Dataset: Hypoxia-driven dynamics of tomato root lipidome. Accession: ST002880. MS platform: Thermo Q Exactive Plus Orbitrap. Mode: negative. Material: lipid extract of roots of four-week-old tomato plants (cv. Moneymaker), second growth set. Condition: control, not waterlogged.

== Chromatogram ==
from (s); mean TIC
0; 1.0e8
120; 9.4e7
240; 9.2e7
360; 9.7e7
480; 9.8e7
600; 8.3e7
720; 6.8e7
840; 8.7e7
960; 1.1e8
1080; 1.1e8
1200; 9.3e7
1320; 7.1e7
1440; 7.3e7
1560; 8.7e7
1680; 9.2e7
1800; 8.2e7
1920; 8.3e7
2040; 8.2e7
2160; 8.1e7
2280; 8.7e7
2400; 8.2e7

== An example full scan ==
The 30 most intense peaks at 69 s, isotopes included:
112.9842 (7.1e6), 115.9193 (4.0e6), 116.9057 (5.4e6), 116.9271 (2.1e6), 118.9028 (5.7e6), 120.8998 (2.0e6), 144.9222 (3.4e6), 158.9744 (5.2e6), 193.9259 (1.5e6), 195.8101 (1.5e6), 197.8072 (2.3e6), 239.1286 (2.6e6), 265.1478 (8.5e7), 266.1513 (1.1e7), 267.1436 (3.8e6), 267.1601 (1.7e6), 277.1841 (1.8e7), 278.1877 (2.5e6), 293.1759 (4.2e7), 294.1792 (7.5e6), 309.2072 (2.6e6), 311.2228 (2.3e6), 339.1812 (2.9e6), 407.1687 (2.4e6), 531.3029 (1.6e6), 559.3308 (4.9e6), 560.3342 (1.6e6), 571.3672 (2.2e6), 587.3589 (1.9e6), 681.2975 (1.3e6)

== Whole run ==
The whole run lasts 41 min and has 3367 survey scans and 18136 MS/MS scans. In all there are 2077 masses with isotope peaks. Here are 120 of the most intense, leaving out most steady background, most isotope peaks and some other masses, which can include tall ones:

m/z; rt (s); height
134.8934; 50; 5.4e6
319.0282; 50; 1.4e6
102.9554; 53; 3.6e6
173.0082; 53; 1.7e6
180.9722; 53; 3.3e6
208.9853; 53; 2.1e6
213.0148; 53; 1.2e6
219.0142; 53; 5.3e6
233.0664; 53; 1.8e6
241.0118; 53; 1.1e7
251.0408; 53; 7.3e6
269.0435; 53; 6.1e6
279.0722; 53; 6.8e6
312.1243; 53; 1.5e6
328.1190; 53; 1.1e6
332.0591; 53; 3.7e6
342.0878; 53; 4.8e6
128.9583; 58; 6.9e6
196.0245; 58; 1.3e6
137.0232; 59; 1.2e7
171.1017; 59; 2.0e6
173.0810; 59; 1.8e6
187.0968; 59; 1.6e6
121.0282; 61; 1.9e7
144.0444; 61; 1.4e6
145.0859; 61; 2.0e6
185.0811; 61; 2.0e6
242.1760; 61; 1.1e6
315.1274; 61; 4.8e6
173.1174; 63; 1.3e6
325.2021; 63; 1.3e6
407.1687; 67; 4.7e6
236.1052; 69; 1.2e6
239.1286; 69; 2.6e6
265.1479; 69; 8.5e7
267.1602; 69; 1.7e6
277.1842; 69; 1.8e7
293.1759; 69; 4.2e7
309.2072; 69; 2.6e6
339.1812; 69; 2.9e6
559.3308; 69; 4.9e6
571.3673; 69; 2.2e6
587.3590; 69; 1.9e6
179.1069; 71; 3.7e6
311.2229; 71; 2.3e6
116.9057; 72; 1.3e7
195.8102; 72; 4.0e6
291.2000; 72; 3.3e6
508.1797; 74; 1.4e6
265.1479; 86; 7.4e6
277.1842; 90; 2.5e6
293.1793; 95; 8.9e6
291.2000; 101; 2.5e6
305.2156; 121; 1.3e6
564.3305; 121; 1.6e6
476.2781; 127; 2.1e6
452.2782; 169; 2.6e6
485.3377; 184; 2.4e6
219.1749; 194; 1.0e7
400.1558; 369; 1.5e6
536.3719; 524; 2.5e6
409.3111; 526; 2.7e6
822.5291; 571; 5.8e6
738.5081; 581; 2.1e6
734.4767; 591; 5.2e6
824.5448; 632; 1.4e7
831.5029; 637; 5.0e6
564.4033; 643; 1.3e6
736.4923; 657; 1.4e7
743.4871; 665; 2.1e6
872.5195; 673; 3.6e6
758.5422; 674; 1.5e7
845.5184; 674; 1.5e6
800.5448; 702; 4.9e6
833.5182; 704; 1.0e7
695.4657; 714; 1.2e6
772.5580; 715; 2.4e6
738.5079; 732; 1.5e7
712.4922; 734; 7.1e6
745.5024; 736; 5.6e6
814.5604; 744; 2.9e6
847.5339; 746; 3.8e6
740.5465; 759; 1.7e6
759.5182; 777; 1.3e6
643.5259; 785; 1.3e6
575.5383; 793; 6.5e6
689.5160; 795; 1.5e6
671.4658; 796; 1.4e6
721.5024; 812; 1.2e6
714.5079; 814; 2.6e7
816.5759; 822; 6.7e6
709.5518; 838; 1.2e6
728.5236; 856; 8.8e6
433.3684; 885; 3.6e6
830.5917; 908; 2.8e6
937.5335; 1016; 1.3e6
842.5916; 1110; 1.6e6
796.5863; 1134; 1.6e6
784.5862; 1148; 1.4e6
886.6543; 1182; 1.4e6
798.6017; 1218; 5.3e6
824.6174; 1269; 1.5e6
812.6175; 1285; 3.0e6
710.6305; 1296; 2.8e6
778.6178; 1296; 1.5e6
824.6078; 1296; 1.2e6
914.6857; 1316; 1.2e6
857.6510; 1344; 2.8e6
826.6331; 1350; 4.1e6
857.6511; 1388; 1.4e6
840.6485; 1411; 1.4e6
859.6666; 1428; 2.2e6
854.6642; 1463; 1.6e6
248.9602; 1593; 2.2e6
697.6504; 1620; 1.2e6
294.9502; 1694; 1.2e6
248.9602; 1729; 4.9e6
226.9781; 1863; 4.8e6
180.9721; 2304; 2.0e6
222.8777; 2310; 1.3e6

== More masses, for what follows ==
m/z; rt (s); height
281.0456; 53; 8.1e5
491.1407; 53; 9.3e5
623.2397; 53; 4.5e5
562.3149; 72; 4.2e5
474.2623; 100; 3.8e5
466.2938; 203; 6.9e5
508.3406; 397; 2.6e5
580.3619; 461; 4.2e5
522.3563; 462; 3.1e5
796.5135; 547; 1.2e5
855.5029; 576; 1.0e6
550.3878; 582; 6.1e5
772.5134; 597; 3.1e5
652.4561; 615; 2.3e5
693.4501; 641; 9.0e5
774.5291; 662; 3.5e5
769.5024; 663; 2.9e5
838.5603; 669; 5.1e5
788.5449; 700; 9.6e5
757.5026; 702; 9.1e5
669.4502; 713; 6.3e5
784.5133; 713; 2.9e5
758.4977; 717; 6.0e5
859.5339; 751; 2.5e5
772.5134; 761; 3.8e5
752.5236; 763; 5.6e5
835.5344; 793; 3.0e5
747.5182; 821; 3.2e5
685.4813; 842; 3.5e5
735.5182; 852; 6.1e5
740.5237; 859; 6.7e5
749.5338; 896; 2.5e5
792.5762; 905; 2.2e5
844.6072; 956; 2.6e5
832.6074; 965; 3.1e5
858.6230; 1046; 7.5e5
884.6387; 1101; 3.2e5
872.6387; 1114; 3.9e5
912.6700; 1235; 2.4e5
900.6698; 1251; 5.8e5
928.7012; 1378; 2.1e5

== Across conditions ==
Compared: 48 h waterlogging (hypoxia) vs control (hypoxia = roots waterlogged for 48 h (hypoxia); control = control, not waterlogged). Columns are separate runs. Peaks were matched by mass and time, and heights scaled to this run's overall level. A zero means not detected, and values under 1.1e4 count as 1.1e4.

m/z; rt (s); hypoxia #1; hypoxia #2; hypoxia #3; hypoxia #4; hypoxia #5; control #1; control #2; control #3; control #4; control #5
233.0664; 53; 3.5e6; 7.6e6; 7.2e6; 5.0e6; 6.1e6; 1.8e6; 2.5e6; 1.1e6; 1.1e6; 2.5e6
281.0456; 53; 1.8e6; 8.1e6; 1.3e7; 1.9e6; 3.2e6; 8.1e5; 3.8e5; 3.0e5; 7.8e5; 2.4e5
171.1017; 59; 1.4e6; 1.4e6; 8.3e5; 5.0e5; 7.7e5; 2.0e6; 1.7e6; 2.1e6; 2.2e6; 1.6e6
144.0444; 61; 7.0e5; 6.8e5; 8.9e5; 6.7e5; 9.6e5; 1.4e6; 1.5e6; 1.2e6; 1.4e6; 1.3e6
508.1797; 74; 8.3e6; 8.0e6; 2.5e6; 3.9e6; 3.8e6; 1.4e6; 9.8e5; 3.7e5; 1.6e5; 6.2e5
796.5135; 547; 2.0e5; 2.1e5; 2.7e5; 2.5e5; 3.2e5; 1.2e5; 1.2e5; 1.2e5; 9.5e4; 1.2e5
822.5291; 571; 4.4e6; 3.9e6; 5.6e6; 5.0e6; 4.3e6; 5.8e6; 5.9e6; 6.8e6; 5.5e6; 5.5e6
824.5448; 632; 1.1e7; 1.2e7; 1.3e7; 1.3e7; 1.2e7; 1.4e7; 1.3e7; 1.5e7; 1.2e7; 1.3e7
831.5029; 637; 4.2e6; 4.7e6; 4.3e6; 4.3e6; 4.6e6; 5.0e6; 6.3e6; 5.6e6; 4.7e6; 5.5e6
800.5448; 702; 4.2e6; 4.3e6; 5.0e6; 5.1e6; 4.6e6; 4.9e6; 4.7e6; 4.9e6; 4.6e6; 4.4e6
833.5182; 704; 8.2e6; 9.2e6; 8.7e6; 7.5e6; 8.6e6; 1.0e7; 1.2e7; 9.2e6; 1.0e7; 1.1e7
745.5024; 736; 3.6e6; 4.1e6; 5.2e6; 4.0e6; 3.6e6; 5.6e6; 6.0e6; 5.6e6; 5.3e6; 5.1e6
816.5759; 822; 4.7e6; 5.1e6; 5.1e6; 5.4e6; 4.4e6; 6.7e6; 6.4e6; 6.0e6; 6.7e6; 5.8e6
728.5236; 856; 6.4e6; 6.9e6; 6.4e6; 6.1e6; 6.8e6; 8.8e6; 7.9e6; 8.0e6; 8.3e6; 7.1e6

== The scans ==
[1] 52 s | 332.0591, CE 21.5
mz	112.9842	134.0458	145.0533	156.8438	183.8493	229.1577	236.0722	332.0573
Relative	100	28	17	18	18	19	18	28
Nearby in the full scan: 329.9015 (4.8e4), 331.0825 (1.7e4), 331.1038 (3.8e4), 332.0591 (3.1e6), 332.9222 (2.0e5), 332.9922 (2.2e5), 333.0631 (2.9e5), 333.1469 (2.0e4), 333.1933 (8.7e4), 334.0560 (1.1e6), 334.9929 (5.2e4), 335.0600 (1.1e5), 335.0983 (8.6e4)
[M+Cl]- of C11H15N5O3S; best candidate, uncertain: 5'-methylthioadenosine, CSCC1OC(n2cnc3c(N)ncnc32)C(O)C1O. This scan alone may not settle the call. Confidence 0.59.
Candidates for C11H15N5O3S [M+Cl]-, with the chance of each: 0.59 5'-methylthioadenosine, CSCC1OC(n2cnc3c(N)ncnc32)C(O)C1O; 0.41 something else
Annotated peaks: 112.9842 C2H6ClOS-; 145.0533 C6H10ClN2-; 332.0573 precursor

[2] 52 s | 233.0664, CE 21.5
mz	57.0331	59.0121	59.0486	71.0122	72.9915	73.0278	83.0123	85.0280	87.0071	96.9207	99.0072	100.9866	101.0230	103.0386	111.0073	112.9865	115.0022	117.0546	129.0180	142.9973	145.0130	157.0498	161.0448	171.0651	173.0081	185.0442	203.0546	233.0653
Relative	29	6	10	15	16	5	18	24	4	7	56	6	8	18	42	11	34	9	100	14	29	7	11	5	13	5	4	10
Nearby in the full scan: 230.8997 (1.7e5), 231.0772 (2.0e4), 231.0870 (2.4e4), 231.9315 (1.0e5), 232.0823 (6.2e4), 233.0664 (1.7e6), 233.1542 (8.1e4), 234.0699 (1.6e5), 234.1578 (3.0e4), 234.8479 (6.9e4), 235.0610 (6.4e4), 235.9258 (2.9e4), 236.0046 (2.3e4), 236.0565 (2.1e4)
C9H13O7-; most likely C9H14O7 as [M-H]-. No structure assigned.

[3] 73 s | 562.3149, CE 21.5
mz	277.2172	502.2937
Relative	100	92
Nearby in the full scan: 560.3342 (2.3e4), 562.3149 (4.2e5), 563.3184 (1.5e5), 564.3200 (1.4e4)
lysophosphatidylcholine; LPC 18:3; C26H48NO7P; [M+HCOO]-.
Annotated peaks: 277.2172 C18H29O2-; 502.2937 C25H45NO7P- (loss of C2H4O2)

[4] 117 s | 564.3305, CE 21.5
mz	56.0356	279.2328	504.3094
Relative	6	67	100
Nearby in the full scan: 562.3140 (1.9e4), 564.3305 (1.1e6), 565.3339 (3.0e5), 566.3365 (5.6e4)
LPC 18:2, C26H50NO7P, [M+HCOO]-; lysophosphatidylcholine by its class-specific fragments. The chain is known only by its carbons and double bonds.
Annotated peaks: 279.2328 C18H31O2-; 504.3094 C25H47NO7P- (loss of C2H4O2)

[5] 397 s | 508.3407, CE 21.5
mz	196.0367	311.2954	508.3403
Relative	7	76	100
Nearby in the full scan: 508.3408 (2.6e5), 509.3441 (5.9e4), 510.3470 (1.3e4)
LPE 20:0, C25H52NO7P, [M-H]-; lysophosphatidylethanolamine by its class-specific fragments.
Annotated peaks: 311.2954 C20H39O2-; 508.3403 precursor

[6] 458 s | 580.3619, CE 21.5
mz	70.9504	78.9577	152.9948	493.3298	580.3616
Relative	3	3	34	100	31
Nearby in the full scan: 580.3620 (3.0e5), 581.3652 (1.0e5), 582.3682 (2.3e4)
Likely the lipid PS O-22:0 (C28H56NO9P, [M-H]-). Confidence 0.83.
Annotated peaks: 152.9948 C3H6O5P-; 493.3298 C25H50O7P- (loss of C3H5NO2); 580.3616 precursor

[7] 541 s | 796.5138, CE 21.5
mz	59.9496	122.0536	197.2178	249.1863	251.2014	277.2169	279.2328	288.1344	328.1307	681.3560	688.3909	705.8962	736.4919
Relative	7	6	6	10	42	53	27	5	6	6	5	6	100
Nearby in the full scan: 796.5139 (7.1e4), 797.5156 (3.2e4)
Lipid: PC 16:2_18:3 (C42H74NO8P, [M+HCOO]-).
Annotated peaks: 249.1863 C16H25O2-; 251.2014 C16H27O2-; 277.2169 C18H29O2-; 279.2328 C18H31O2-; 328.1307 C15H23NO5P-; 736.4919 C41H71NO8P- (loss of C2H4O2)

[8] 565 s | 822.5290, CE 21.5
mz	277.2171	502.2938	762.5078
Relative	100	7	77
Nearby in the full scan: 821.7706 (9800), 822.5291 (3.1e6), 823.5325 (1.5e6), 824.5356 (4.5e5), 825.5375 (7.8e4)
Fragments are those of a phosphatidylcholine. Mass fits PC 18:3_18:3, C44H76NO8P, as [M+HCOO]-.
Annotated peaks: 277.2171 C18H29O2-; 502.2938 C25H45NO7P-; 762.5078 C43H73NO8P- (loss of C2H4O2)

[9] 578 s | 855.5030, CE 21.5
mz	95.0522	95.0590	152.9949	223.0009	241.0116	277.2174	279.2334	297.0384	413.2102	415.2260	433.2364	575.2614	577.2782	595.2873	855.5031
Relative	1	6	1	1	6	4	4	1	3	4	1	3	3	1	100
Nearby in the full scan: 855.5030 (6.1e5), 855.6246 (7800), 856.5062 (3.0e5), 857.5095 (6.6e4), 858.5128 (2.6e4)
PI 18:2_18:3, C45H77O13P, [M-H]-; phosphatidylinositol by its class-specific fragments.
Annotated peaks: 152.9949 C3H6O5P-; 223.0009 C6H8O7P-; 241.0116 C6H10O8P-; 277.2174 C18H29O2-; 279.2334 C18H31O2-; 297.0384 C9H14O9P-; 413.2102 C21H34O6P-; 415.2260 C21H36O6P-; 433.2364 C21H38O7P-; 575.2614 C27H44O11P-; 577.2782 C27H46O11P-; 595.2873 C27H48O12P-; 855.5031 precursor

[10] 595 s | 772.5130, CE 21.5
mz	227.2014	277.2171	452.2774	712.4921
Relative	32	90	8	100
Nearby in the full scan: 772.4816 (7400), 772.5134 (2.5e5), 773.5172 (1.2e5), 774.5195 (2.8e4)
Lipid: PC 14:0_18:3 (C40H74NO8P, [M+HCOO]-).
Annotated peaks: 227.2014 C14H27O2-; 277.2171 C18H29O2-; 452.2774 C21H43NO7P-; 712.4921 C39H71NO8P- (loss of C2H4O2)

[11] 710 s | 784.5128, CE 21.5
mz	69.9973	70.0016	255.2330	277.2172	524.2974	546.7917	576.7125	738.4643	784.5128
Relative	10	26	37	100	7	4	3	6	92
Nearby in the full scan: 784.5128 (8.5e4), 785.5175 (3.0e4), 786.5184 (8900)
Likely the lipid PS 36:3 (C42H76NO10P, [M-H]-). Confidence 0.83.
Annotated peaks: 255.2330 C16H31O2-; 277.2172 C18H29O2-; 524.2974 C24H47NO9P-; 784.5128 precursor

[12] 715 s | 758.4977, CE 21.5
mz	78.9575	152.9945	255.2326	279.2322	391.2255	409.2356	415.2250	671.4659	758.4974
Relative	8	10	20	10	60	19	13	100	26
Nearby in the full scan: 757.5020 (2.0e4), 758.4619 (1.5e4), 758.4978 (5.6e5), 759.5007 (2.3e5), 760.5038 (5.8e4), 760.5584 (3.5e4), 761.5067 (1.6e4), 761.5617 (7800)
Fragments are those of a phosphatidylserine. Mass fits PS 16:0_18:2, C40H74NO10P, as [M-H]-.
Annotated peaks: 255.2326 C16H31O2-; 279.2322 C18H31O2-; 391.2255 C19H36O6P-; 409.2356 C19H38O7P-; 415.2250 C21H36O6P-; 671.4659 C37H68O8P- (loss of C3H5NO2); 758.4974 precursor

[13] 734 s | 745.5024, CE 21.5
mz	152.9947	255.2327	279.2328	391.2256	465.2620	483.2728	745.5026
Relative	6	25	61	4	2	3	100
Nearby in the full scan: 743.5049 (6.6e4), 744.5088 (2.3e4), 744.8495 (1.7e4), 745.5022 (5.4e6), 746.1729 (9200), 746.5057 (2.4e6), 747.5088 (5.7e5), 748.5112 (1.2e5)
Lipid: PG 16:0_18:2 (C40H75O10P, [M-H]-).
Annotated peaks: 255.2327 C16H31O2-; 279.2328 C18H31O2-; 391.2256 C19H36O6P-; 465.2620 C22H42O8P-; 483.2728 C22H44O9P-; 745.5026 precursor

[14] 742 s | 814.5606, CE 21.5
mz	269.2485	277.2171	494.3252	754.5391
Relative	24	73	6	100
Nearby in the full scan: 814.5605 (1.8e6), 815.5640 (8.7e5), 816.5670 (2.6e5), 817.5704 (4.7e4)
Lipid: PC 17:0_18:3 (C43H80NO8P, [M+HCOO]-). Chain lengths come from the fragments; sn-positions and double-bond positions are open.
Annotated peaks: 269.2485 C17H33O2-; 277.2171 C18H29O2-; 494.3252 C24H49NO7P-; 754.5391 C42H77NO8P- (loss of C2H4O2)

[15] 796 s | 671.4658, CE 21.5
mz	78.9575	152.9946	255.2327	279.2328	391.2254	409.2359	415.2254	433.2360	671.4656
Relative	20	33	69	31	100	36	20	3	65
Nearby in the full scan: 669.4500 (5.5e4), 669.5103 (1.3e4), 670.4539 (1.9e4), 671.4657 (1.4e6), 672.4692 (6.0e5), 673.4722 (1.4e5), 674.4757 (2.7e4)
phosphatidic acid; PA 16:0_18:2; C37H69O8P; [M-H]-.
Annotated peaks: 255.2327 C16H31O2-; 279.2328 C18H31O2-; 391.2254 C19H36O6P-; 409.2359 C19H38O7P-; 415.2254 C21H36O6P-; 671.4656 precursor

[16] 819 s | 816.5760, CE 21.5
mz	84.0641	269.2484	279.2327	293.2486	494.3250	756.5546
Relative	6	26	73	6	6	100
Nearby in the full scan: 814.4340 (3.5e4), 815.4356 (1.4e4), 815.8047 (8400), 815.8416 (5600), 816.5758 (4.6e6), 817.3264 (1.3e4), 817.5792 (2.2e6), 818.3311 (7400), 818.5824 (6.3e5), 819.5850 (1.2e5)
Lipid: PC 17:0_18:2 (C43H82NO8P, [M+HCOO]-).
Annotated peaks: 269.2484 C17H33O2-; 279.2327 C18H31O2-; 293.2486 C19H33O2-; 494.3250 C24H49NO7P-; 756.5546 C42H79NO8P- (loss of C2H4O2)

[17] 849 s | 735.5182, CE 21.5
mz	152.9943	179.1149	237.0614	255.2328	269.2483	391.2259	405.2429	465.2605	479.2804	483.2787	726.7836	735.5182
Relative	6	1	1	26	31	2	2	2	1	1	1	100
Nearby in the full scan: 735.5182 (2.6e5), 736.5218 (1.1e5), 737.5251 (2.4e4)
[M-H]- of PG 16:0_17:0, C39H77O10P (rule-based lipid annotation).
Annotated peaks: 255.2328 C16H31O2-; 269.2483 C17H33O2-; 391.2259 C19H36O6P-; 465.2605 C22H42O8P-; 735.5182 precursor

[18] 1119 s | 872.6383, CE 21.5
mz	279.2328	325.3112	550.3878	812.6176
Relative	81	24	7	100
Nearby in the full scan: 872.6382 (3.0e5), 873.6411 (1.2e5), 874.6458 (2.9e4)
Lipid: PC 18:2_21:0 (C47H90NO8P, [M+HCOO]-).
Annotated peaks: 279.2328 C18H31O2-; 325.3112 C21H41O2-; 550.3878 C28H57NO7P-; 812.6176 C46H87NO8P- (loss of C2H4O2)

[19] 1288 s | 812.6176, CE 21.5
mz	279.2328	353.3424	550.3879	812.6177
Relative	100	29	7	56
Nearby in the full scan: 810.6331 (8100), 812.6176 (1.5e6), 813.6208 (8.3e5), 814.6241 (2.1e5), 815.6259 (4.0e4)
Lipid: PE 18:2_23:0 (C46H88NO8P, [M-H]-).
Annotated peaks: 279.2328 C18H31O2-; 353.3424 C23H45O2-; 550.3879 C28H57NO7P-; 812.6177 precursor

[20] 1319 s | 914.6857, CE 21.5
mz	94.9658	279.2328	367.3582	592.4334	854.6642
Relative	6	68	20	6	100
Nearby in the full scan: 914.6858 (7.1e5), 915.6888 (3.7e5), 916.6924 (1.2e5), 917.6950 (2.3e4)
Lipid: PC 18:2_24:0 (C50H96NO8P, [M+HCOO]-).
Annotated peaks: 279.2328 C18H31O2-; 367.3582 C24H47O2-; 592.4334 C31H63NO7P-; 854.6642 C49H93NO8P- (loss of C2H4O2)

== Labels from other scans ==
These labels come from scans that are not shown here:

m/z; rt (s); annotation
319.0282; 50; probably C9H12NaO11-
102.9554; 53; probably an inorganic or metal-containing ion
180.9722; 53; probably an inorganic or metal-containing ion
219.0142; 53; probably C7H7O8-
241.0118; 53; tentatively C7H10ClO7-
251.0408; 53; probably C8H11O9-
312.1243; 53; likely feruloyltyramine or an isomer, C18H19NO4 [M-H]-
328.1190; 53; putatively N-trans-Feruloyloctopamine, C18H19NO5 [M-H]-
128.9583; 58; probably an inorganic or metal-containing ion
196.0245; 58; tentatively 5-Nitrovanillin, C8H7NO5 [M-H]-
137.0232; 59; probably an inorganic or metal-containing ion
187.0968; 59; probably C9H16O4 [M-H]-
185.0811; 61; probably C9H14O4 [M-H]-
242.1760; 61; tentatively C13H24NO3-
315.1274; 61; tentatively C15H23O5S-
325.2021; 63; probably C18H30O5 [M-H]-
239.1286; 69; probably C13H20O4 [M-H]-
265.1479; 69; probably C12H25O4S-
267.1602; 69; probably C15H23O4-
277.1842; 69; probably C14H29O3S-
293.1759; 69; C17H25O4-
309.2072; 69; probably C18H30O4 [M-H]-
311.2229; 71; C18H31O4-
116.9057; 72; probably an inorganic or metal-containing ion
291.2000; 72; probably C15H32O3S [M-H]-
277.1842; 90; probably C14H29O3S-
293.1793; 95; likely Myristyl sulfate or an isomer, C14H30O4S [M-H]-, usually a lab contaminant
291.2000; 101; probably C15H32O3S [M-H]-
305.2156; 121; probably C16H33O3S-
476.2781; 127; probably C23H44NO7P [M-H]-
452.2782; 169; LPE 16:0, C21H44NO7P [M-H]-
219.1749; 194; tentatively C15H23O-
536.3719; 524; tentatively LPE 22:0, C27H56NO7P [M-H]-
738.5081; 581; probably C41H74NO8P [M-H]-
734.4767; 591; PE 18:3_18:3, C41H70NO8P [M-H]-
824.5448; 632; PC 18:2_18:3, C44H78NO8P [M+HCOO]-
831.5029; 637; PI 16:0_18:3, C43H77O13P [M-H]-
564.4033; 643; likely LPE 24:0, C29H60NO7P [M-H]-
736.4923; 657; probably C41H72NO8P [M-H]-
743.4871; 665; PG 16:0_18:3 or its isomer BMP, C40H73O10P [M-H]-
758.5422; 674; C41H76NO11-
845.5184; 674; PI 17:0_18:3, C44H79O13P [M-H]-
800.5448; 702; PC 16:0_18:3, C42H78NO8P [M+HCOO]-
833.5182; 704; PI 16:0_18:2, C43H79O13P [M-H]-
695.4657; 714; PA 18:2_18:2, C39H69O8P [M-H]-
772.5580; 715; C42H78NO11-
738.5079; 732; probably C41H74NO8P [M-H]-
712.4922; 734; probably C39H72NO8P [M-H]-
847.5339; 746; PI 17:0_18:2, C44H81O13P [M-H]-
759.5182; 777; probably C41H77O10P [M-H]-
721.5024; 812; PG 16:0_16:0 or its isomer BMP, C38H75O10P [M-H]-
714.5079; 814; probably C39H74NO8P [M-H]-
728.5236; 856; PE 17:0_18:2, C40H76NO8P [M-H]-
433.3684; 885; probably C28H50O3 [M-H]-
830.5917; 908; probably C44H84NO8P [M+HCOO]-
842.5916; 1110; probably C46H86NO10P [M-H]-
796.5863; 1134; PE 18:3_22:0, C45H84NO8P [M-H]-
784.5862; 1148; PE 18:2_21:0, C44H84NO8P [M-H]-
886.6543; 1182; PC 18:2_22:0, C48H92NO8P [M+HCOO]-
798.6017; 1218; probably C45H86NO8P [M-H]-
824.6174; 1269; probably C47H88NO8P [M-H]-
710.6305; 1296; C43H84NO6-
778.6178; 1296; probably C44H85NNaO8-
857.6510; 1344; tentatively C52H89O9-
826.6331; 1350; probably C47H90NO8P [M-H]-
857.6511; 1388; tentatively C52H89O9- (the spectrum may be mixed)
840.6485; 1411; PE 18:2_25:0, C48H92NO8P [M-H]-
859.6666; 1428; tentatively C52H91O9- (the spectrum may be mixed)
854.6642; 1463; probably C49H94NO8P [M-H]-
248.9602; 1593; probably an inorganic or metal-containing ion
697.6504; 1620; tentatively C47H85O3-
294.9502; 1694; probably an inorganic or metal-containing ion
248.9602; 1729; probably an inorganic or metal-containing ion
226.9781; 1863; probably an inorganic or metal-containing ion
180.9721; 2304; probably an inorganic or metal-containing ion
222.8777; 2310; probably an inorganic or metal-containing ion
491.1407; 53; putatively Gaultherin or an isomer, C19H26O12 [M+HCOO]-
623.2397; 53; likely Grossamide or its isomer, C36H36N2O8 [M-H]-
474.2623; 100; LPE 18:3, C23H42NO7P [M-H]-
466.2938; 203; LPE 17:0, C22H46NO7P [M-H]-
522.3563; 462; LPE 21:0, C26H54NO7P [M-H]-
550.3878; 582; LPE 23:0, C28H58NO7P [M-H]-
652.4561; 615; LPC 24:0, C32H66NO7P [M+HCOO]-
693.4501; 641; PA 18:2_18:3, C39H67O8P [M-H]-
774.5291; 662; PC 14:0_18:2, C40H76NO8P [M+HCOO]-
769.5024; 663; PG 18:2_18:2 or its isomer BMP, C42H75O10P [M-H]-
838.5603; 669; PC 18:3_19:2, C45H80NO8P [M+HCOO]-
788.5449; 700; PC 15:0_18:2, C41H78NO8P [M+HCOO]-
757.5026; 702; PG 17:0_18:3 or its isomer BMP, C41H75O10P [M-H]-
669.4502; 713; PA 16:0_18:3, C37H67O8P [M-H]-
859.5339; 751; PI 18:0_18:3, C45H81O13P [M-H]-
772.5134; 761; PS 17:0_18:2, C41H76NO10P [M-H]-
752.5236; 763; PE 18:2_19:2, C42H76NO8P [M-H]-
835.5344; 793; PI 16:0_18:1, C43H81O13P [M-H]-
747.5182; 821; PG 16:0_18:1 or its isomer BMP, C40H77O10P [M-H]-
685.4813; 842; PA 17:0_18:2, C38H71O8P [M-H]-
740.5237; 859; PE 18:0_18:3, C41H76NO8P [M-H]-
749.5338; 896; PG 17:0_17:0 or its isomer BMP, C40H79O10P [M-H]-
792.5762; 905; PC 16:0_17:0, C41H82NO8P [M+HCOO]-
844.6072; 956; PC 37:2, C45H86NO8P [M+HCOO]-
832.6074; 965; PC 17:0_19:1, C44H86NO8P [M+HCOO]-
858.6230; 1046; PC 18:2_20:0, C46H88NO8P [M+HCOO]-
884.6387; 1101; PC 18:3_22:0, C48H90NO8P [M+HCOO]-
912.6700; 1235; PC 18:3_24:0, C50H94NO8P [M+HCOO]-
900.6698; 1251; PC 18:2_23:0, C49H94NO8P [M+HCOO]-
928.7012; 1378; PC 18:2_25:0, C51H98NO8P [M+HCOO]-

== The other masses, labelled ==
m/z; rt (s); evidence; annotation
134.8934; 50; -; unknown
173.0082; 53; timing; probably an in-source fragment of the molecule that gives 233.0664 (C9H14O7)
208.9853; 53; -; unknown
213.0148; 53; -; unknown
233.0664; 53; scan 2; probably C9H14O7 [M-H]-
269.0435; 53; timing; probably [M+Cl]- of the molecule that gives 233.0664 (C9H14O7)
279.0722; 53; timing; probably [M+HCOO]- of the molecule that gives 233.0664 (C9H14O7)
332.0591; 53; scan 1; tentatively 5'-methylthioadenosine, C11H15N5O3S [M+Cl]-
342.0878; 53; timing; probably [M+HCOO]- of the molecule that gives 332.0591 (tentatively 5'-methylthioadenosine)
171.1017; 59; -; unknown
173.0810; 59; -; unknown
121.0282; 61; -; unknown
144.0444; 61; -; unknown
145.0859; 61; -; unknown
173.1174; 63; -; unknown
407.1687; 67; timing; probably [M+CF3COO]- of the molecule that gives 293.1759 (C17H26O4)
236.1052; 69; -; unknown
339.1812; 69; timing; probably [M+HCOO]- of the molecule that gives 293.1759 (C17H26O4)
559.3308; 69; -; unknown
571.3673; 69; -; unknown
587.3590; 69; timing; probably [2M-H]- of the molecule that gives 293.1759 (C17H26O4)
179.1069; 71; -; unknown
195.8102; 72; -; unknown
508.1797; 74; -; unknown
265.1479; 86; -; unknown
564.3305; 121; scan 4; LPC 18:2, C26H50NO7P [M+HCOO]-
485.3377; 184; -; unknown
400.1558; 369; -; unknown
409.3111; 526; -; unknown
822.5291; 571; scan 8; PC 18:3_18:3, C44H76NO8P [M+HCOO]-
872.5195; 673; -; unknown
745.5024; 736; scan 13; PG 16:0_18:2 or its isomer BMP, C40H75O10P [M-H]-
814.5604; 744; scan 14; PC 17:0_18:3, C43H80NO8P [M+HCOO]-
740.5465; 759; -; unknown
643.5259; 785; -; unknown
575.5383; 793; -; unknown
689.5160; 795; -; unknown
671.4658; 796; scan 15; PA 16:0_18:2, C37H69O8P [M-H]-
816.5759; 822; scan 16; PC 17:0_18:2, C43H82NO8P [M+HCOO]-
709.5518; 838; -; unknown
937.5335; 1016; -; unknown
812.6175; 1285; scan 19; PE 18:2_23:0, C46H88NO8P [M-H]-
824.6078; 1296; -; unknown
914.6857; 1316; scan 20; PC 18:2_24:0, C50H96NO8P [M+HCOO]-
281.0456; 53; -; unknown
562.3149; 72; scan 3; LPC 18:3, C26H48NO7P [M+HCOO]-
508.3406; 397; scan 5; LPE 20:0, C25H52NO7P [M-H]-
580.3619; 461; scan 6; likely PS O-22:0, C28H56NO9P [M-H]-
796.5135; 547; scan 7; PC 16:2_18:3, C42H74NO8P [M+HCOO]-
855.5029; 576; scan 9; PI 18:2_18:3, C45H77O13P [M-H]-
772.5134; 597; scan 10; PC 14:0_18:3, C40H74NO8P [M+HCOO]-
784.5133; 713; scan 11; likely PS 36:3, C42H76NO10P [M-H]-
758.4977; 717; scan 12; PS 16:0_18:2, C40H74NO10P [M-H]-
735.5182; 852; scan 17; PG 16:0_17:0 or its isomer BMP, C39H77O10P [M-H]-
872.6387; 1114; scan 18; PC 18:2_21:0, C47H90NO8P [M+HCOO]-

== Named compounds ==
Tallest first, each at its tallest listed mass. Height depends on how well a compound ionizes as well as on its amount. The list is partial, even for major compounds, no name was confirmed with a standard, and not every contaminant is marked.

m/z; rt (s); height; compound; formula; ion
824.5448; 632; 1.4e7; PC 18:2_18:3; C44H78NO8P; [M+HCOO]-
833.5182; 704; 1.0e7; PI 16:0_18:2; C43H79O13P; [M-H]-
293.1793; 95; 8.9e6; likely Myristyl sulfate or an isomer, usually a lab contaminant; C14H30O4S; [M-H]-
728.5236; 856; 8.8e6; PE 17:0_18:2; C40H76NO8P; [M-H]-
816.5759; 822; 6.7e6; PC 17:0_18:2; C43H82NO8P; [M+HCOO]-
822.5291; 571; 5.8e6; PC 18:3_18:3; C44H76NO8P; [M+HCOO]-
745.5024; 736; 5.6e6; PG 16:0_18:2 or its isomer BMP; C40H75O10P; [M-H]-
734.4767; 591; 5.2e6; PE 18:3_18:3; C41H70NO8P; [M-H]-
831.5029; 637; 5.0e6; PI 16:0_18:3; C43H77O13P; [M-H]-
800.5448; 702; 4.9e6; PC 16:0_18:3; C42H78NO8P; [M+HCOO]-
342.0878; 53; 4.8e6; tentatively 5'-methylthioadenosine; C11H15N5O3S; probably [M+HCOO]-
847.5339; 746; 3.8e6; PI 17:0_18:2; C44H81O13P; [M-H]-
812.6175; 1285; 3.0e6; PE 18:2_23:0; C46H88NO8P; [M-H]-
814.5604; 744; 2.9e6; PC 17:0_18:3; C43H80NO8P; [M+HCOO]-
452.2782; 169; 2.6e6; LPE 16:0; C21H44NO7P; [M-H]-
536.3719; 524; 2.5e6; tentatively LPE 22:0; C27H56NO7P; [M-H]-
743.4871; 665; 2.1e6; PG 16:0_18:3 or its isomer BMP; C40H73O10P; [M-H]-
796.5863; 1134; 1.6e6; PE 18:3_22:0; C45H84NO8P; [M-H]-
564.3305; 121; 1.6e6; LPC 18:2; C26H50NO7P; [M+HCOO]-
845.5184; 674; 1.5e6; PI 17:0_18:3; C44H79O13P; [M-H]-
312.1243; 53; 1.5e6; likely feruloyltyramine or an isomer; C18H19NO4; [M-H]-
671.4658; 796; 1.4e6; PA 16:0_18:2; C37H69O8P; [M-H]-
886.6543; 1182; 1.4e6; PC 18:2_22:0; C48H92NO8P; [M+HCOO]-
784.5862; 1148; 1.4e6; PE 18:2_21:0; C44H84NO8P; [M-H]-
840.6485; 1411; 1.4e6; PE 18:2_25:0; C48H92NO8P; [M-H]-
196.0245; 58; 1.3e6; tentatively 5-Nitrovanillin; C8H7NO5; [M-H]-
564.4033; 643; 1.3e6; likely LPE 24:0; C29H60NO7P; [M-H]-
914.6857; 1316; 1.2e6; PC 18:2_24:0; C50H96NO8P; [M+HCOO]-
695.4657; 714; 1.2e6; PA 18:2_18:2; C39H69O8P; [M-H]-
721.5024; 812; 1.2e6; PG 16:0_16:0 or its isomer BMP; C38H75O10P; [M-H]-
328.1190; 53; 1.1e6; putatively N-trans-Feruloyloctopamine; C18H19NO5; [M-H]-
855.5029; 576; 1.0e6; PI 18:2_18:3; C45H77O13P; [M-H]-
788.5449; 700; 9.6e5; PC 15:0_18:2; C41H78NO8P; [M+HCOO]-
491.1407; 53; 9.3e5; putatively Gaultherin or an isomer; C19H26O12; [M+HCOO]-
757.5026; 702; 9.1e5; PG 17:0_18:3 or its isomer BMP; C41H75O10P; [M-H]-
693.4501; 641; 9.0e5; PA 18:2_18:3; C39H67O8P; [M-H]-
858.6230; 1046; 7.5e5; PC 18:2_20:0; C46H88NO8P; [M+HCOO]-
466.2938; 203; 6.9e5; LPE 17:0; C22H46NO7P; [M-H]-
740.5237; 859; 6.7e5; PE 18:0_18:3; C41H76NO8P; [M-H]-
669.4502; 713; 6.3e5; PA 16:0_18:3; C37H67O8P; [M-H]-
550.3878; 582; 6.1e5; LPE 23:0; C28H58NO7P; [M-H]-
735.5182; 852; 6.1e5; PG 16:0_17:0 or its isomer BMP; C39H77O10P; [M-H]-
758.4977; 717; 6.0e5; PS 16:0_18:2; C40H74NO10P; [M-H]-
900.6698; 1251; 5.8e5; PC 18:2_23:0; C49H94NO8P; [M+HCOO]-
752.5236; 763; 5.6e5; PE 18:2_19:2; C42H76NO8P; [M-H]-
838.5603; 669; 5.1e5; PC 18:3_19:2; C45H80NO8P; [M+HCOO]-
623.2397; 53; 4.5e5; likely Grossamide or its isomer; C36H36N2O8; [M-H]-
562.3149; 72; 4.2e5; LPC 18:3; C26H48NO7P; [M+HCOO]-
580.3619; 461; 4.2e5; likely PS O-22:0; C28H56NO9P; [M-H]-
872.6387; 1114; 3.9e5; PC 18:2_21:0; C47H90NO8P; [M+HCOO]-
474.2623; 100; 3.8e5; LPE 18:3; C23H42NO7P; [M-H]-
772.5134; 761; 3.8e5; PS 17:0_18:2; C41H76NO10P; [M-H]-
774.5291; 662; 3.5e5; PC 14:0_18:2; C40H76NO8P; [M+HCOO]-
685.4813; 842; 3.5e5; PA 17:0_18:2; C38H71O8P; [M-H]-
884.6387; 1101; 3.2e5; PC 18:3_22:0; C48H90NO8P; [M+HCOO]-
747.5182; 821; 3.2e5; PG 16:0_18:1 or its isomer BMP; C40H77O10P; [M-H]-
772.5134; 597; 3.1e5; PC 14:0_18:3; C40H74NO8P; [M+HCOO]-
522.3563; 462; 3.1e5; LPE 21:0; C26H54NO7P; [M-H]-
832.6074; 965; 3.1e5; PC 17:0_19:1; C44H86NO8P; [M+HCOO]-
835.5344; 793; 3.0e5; PI 16:0_18:1; C43H81O13P; [M-H]-
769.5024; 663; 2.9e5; PG 18:2_18:2 or its isomer BMP; C42H75O10P; [M-H]-
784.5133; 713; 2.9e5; likely PS 36:3; C42H76NO10P; [M-H]-
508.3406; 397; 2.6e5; LPE 20:0; C25H52NO7P; [M-H]-
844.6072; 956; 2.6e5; PC 37:2; C45H86NO8P; [M+HCOO]-
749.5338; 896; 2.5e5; PG 17:0_17:0 or its isomer BMP; C40H79O10P; [M-H]-
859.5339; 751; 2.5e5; PI 18:0_18:3; C45H81O13P; [M-H]-
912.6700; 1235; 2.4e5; PC 18:3_24:0; C50H94NO8P; [M+HCOO]-
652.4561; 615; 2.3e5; LPC 24:0; C32H66NO7P; [M+HCOO]-
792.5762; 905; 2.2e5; PC 16:0_17:0; C41H82NO8P; [M+HCOO]-
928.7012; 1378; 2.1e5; PC 18:2_25:0; C51H98NO8P; [M+HCOO]-

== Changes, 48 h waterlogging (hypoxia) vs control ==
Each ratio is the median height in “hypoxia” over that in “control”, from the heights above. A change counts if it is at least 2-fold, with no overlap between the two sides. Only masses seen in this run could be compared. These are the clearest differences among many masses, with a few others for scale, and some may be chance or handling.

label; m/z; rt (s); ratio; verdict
unknown; 281.0456; 53; 8.4; more in hypoxia
unknown; 508.1797; 74; 6.3; more in hypoxia
probably C9H14O7 [M-H]-; 233.0664; 53; 3.4; more in hypoxia
PC 16:2_18:3, C42H74NO8P [M+HCOO]-; 796.5135; 547; 2.1; more in hypoxia
PC 16:0_18:3, C42H78NO8P [M+HCOO]-; 800.5448; 702; 0.98; not clearly different
PC 18:2_18:3, C44H78NO8P [M+HCOO]-; 824.5448; 632; 0.92; not clearly different
PI 16:0_18:2, C43H79O13P [M-H]-; 833.5182; 704; 0.86; not clearly different
PE 17:0_18:2, C40H76NO8P [M-H]-; 728.5236; 856; 0.8; not clearly different
PC 17:0_18:2, C43H82NO8P [M+HCOO]-; 816.5759; 822; 0.8; not clearly different
PI 16:0_18:3, C43H77O13P [M-H]-; 831.5029; 637; 0.78; not clearly different
PC 18:3_18:3, C44H76NO8P [M+HCOO]-; 822.5291; 571; 0.76; not clearly different
PG 16:0_18:2 or its isomer BMP, C40H75O10P [M-H]-; 745.5024; 736; 0.71; not clearly different
unknown; 144.0444; 61; 0.5; less in hypoxia
unknown; 171.1017; 59; 0.41; less in hypoxia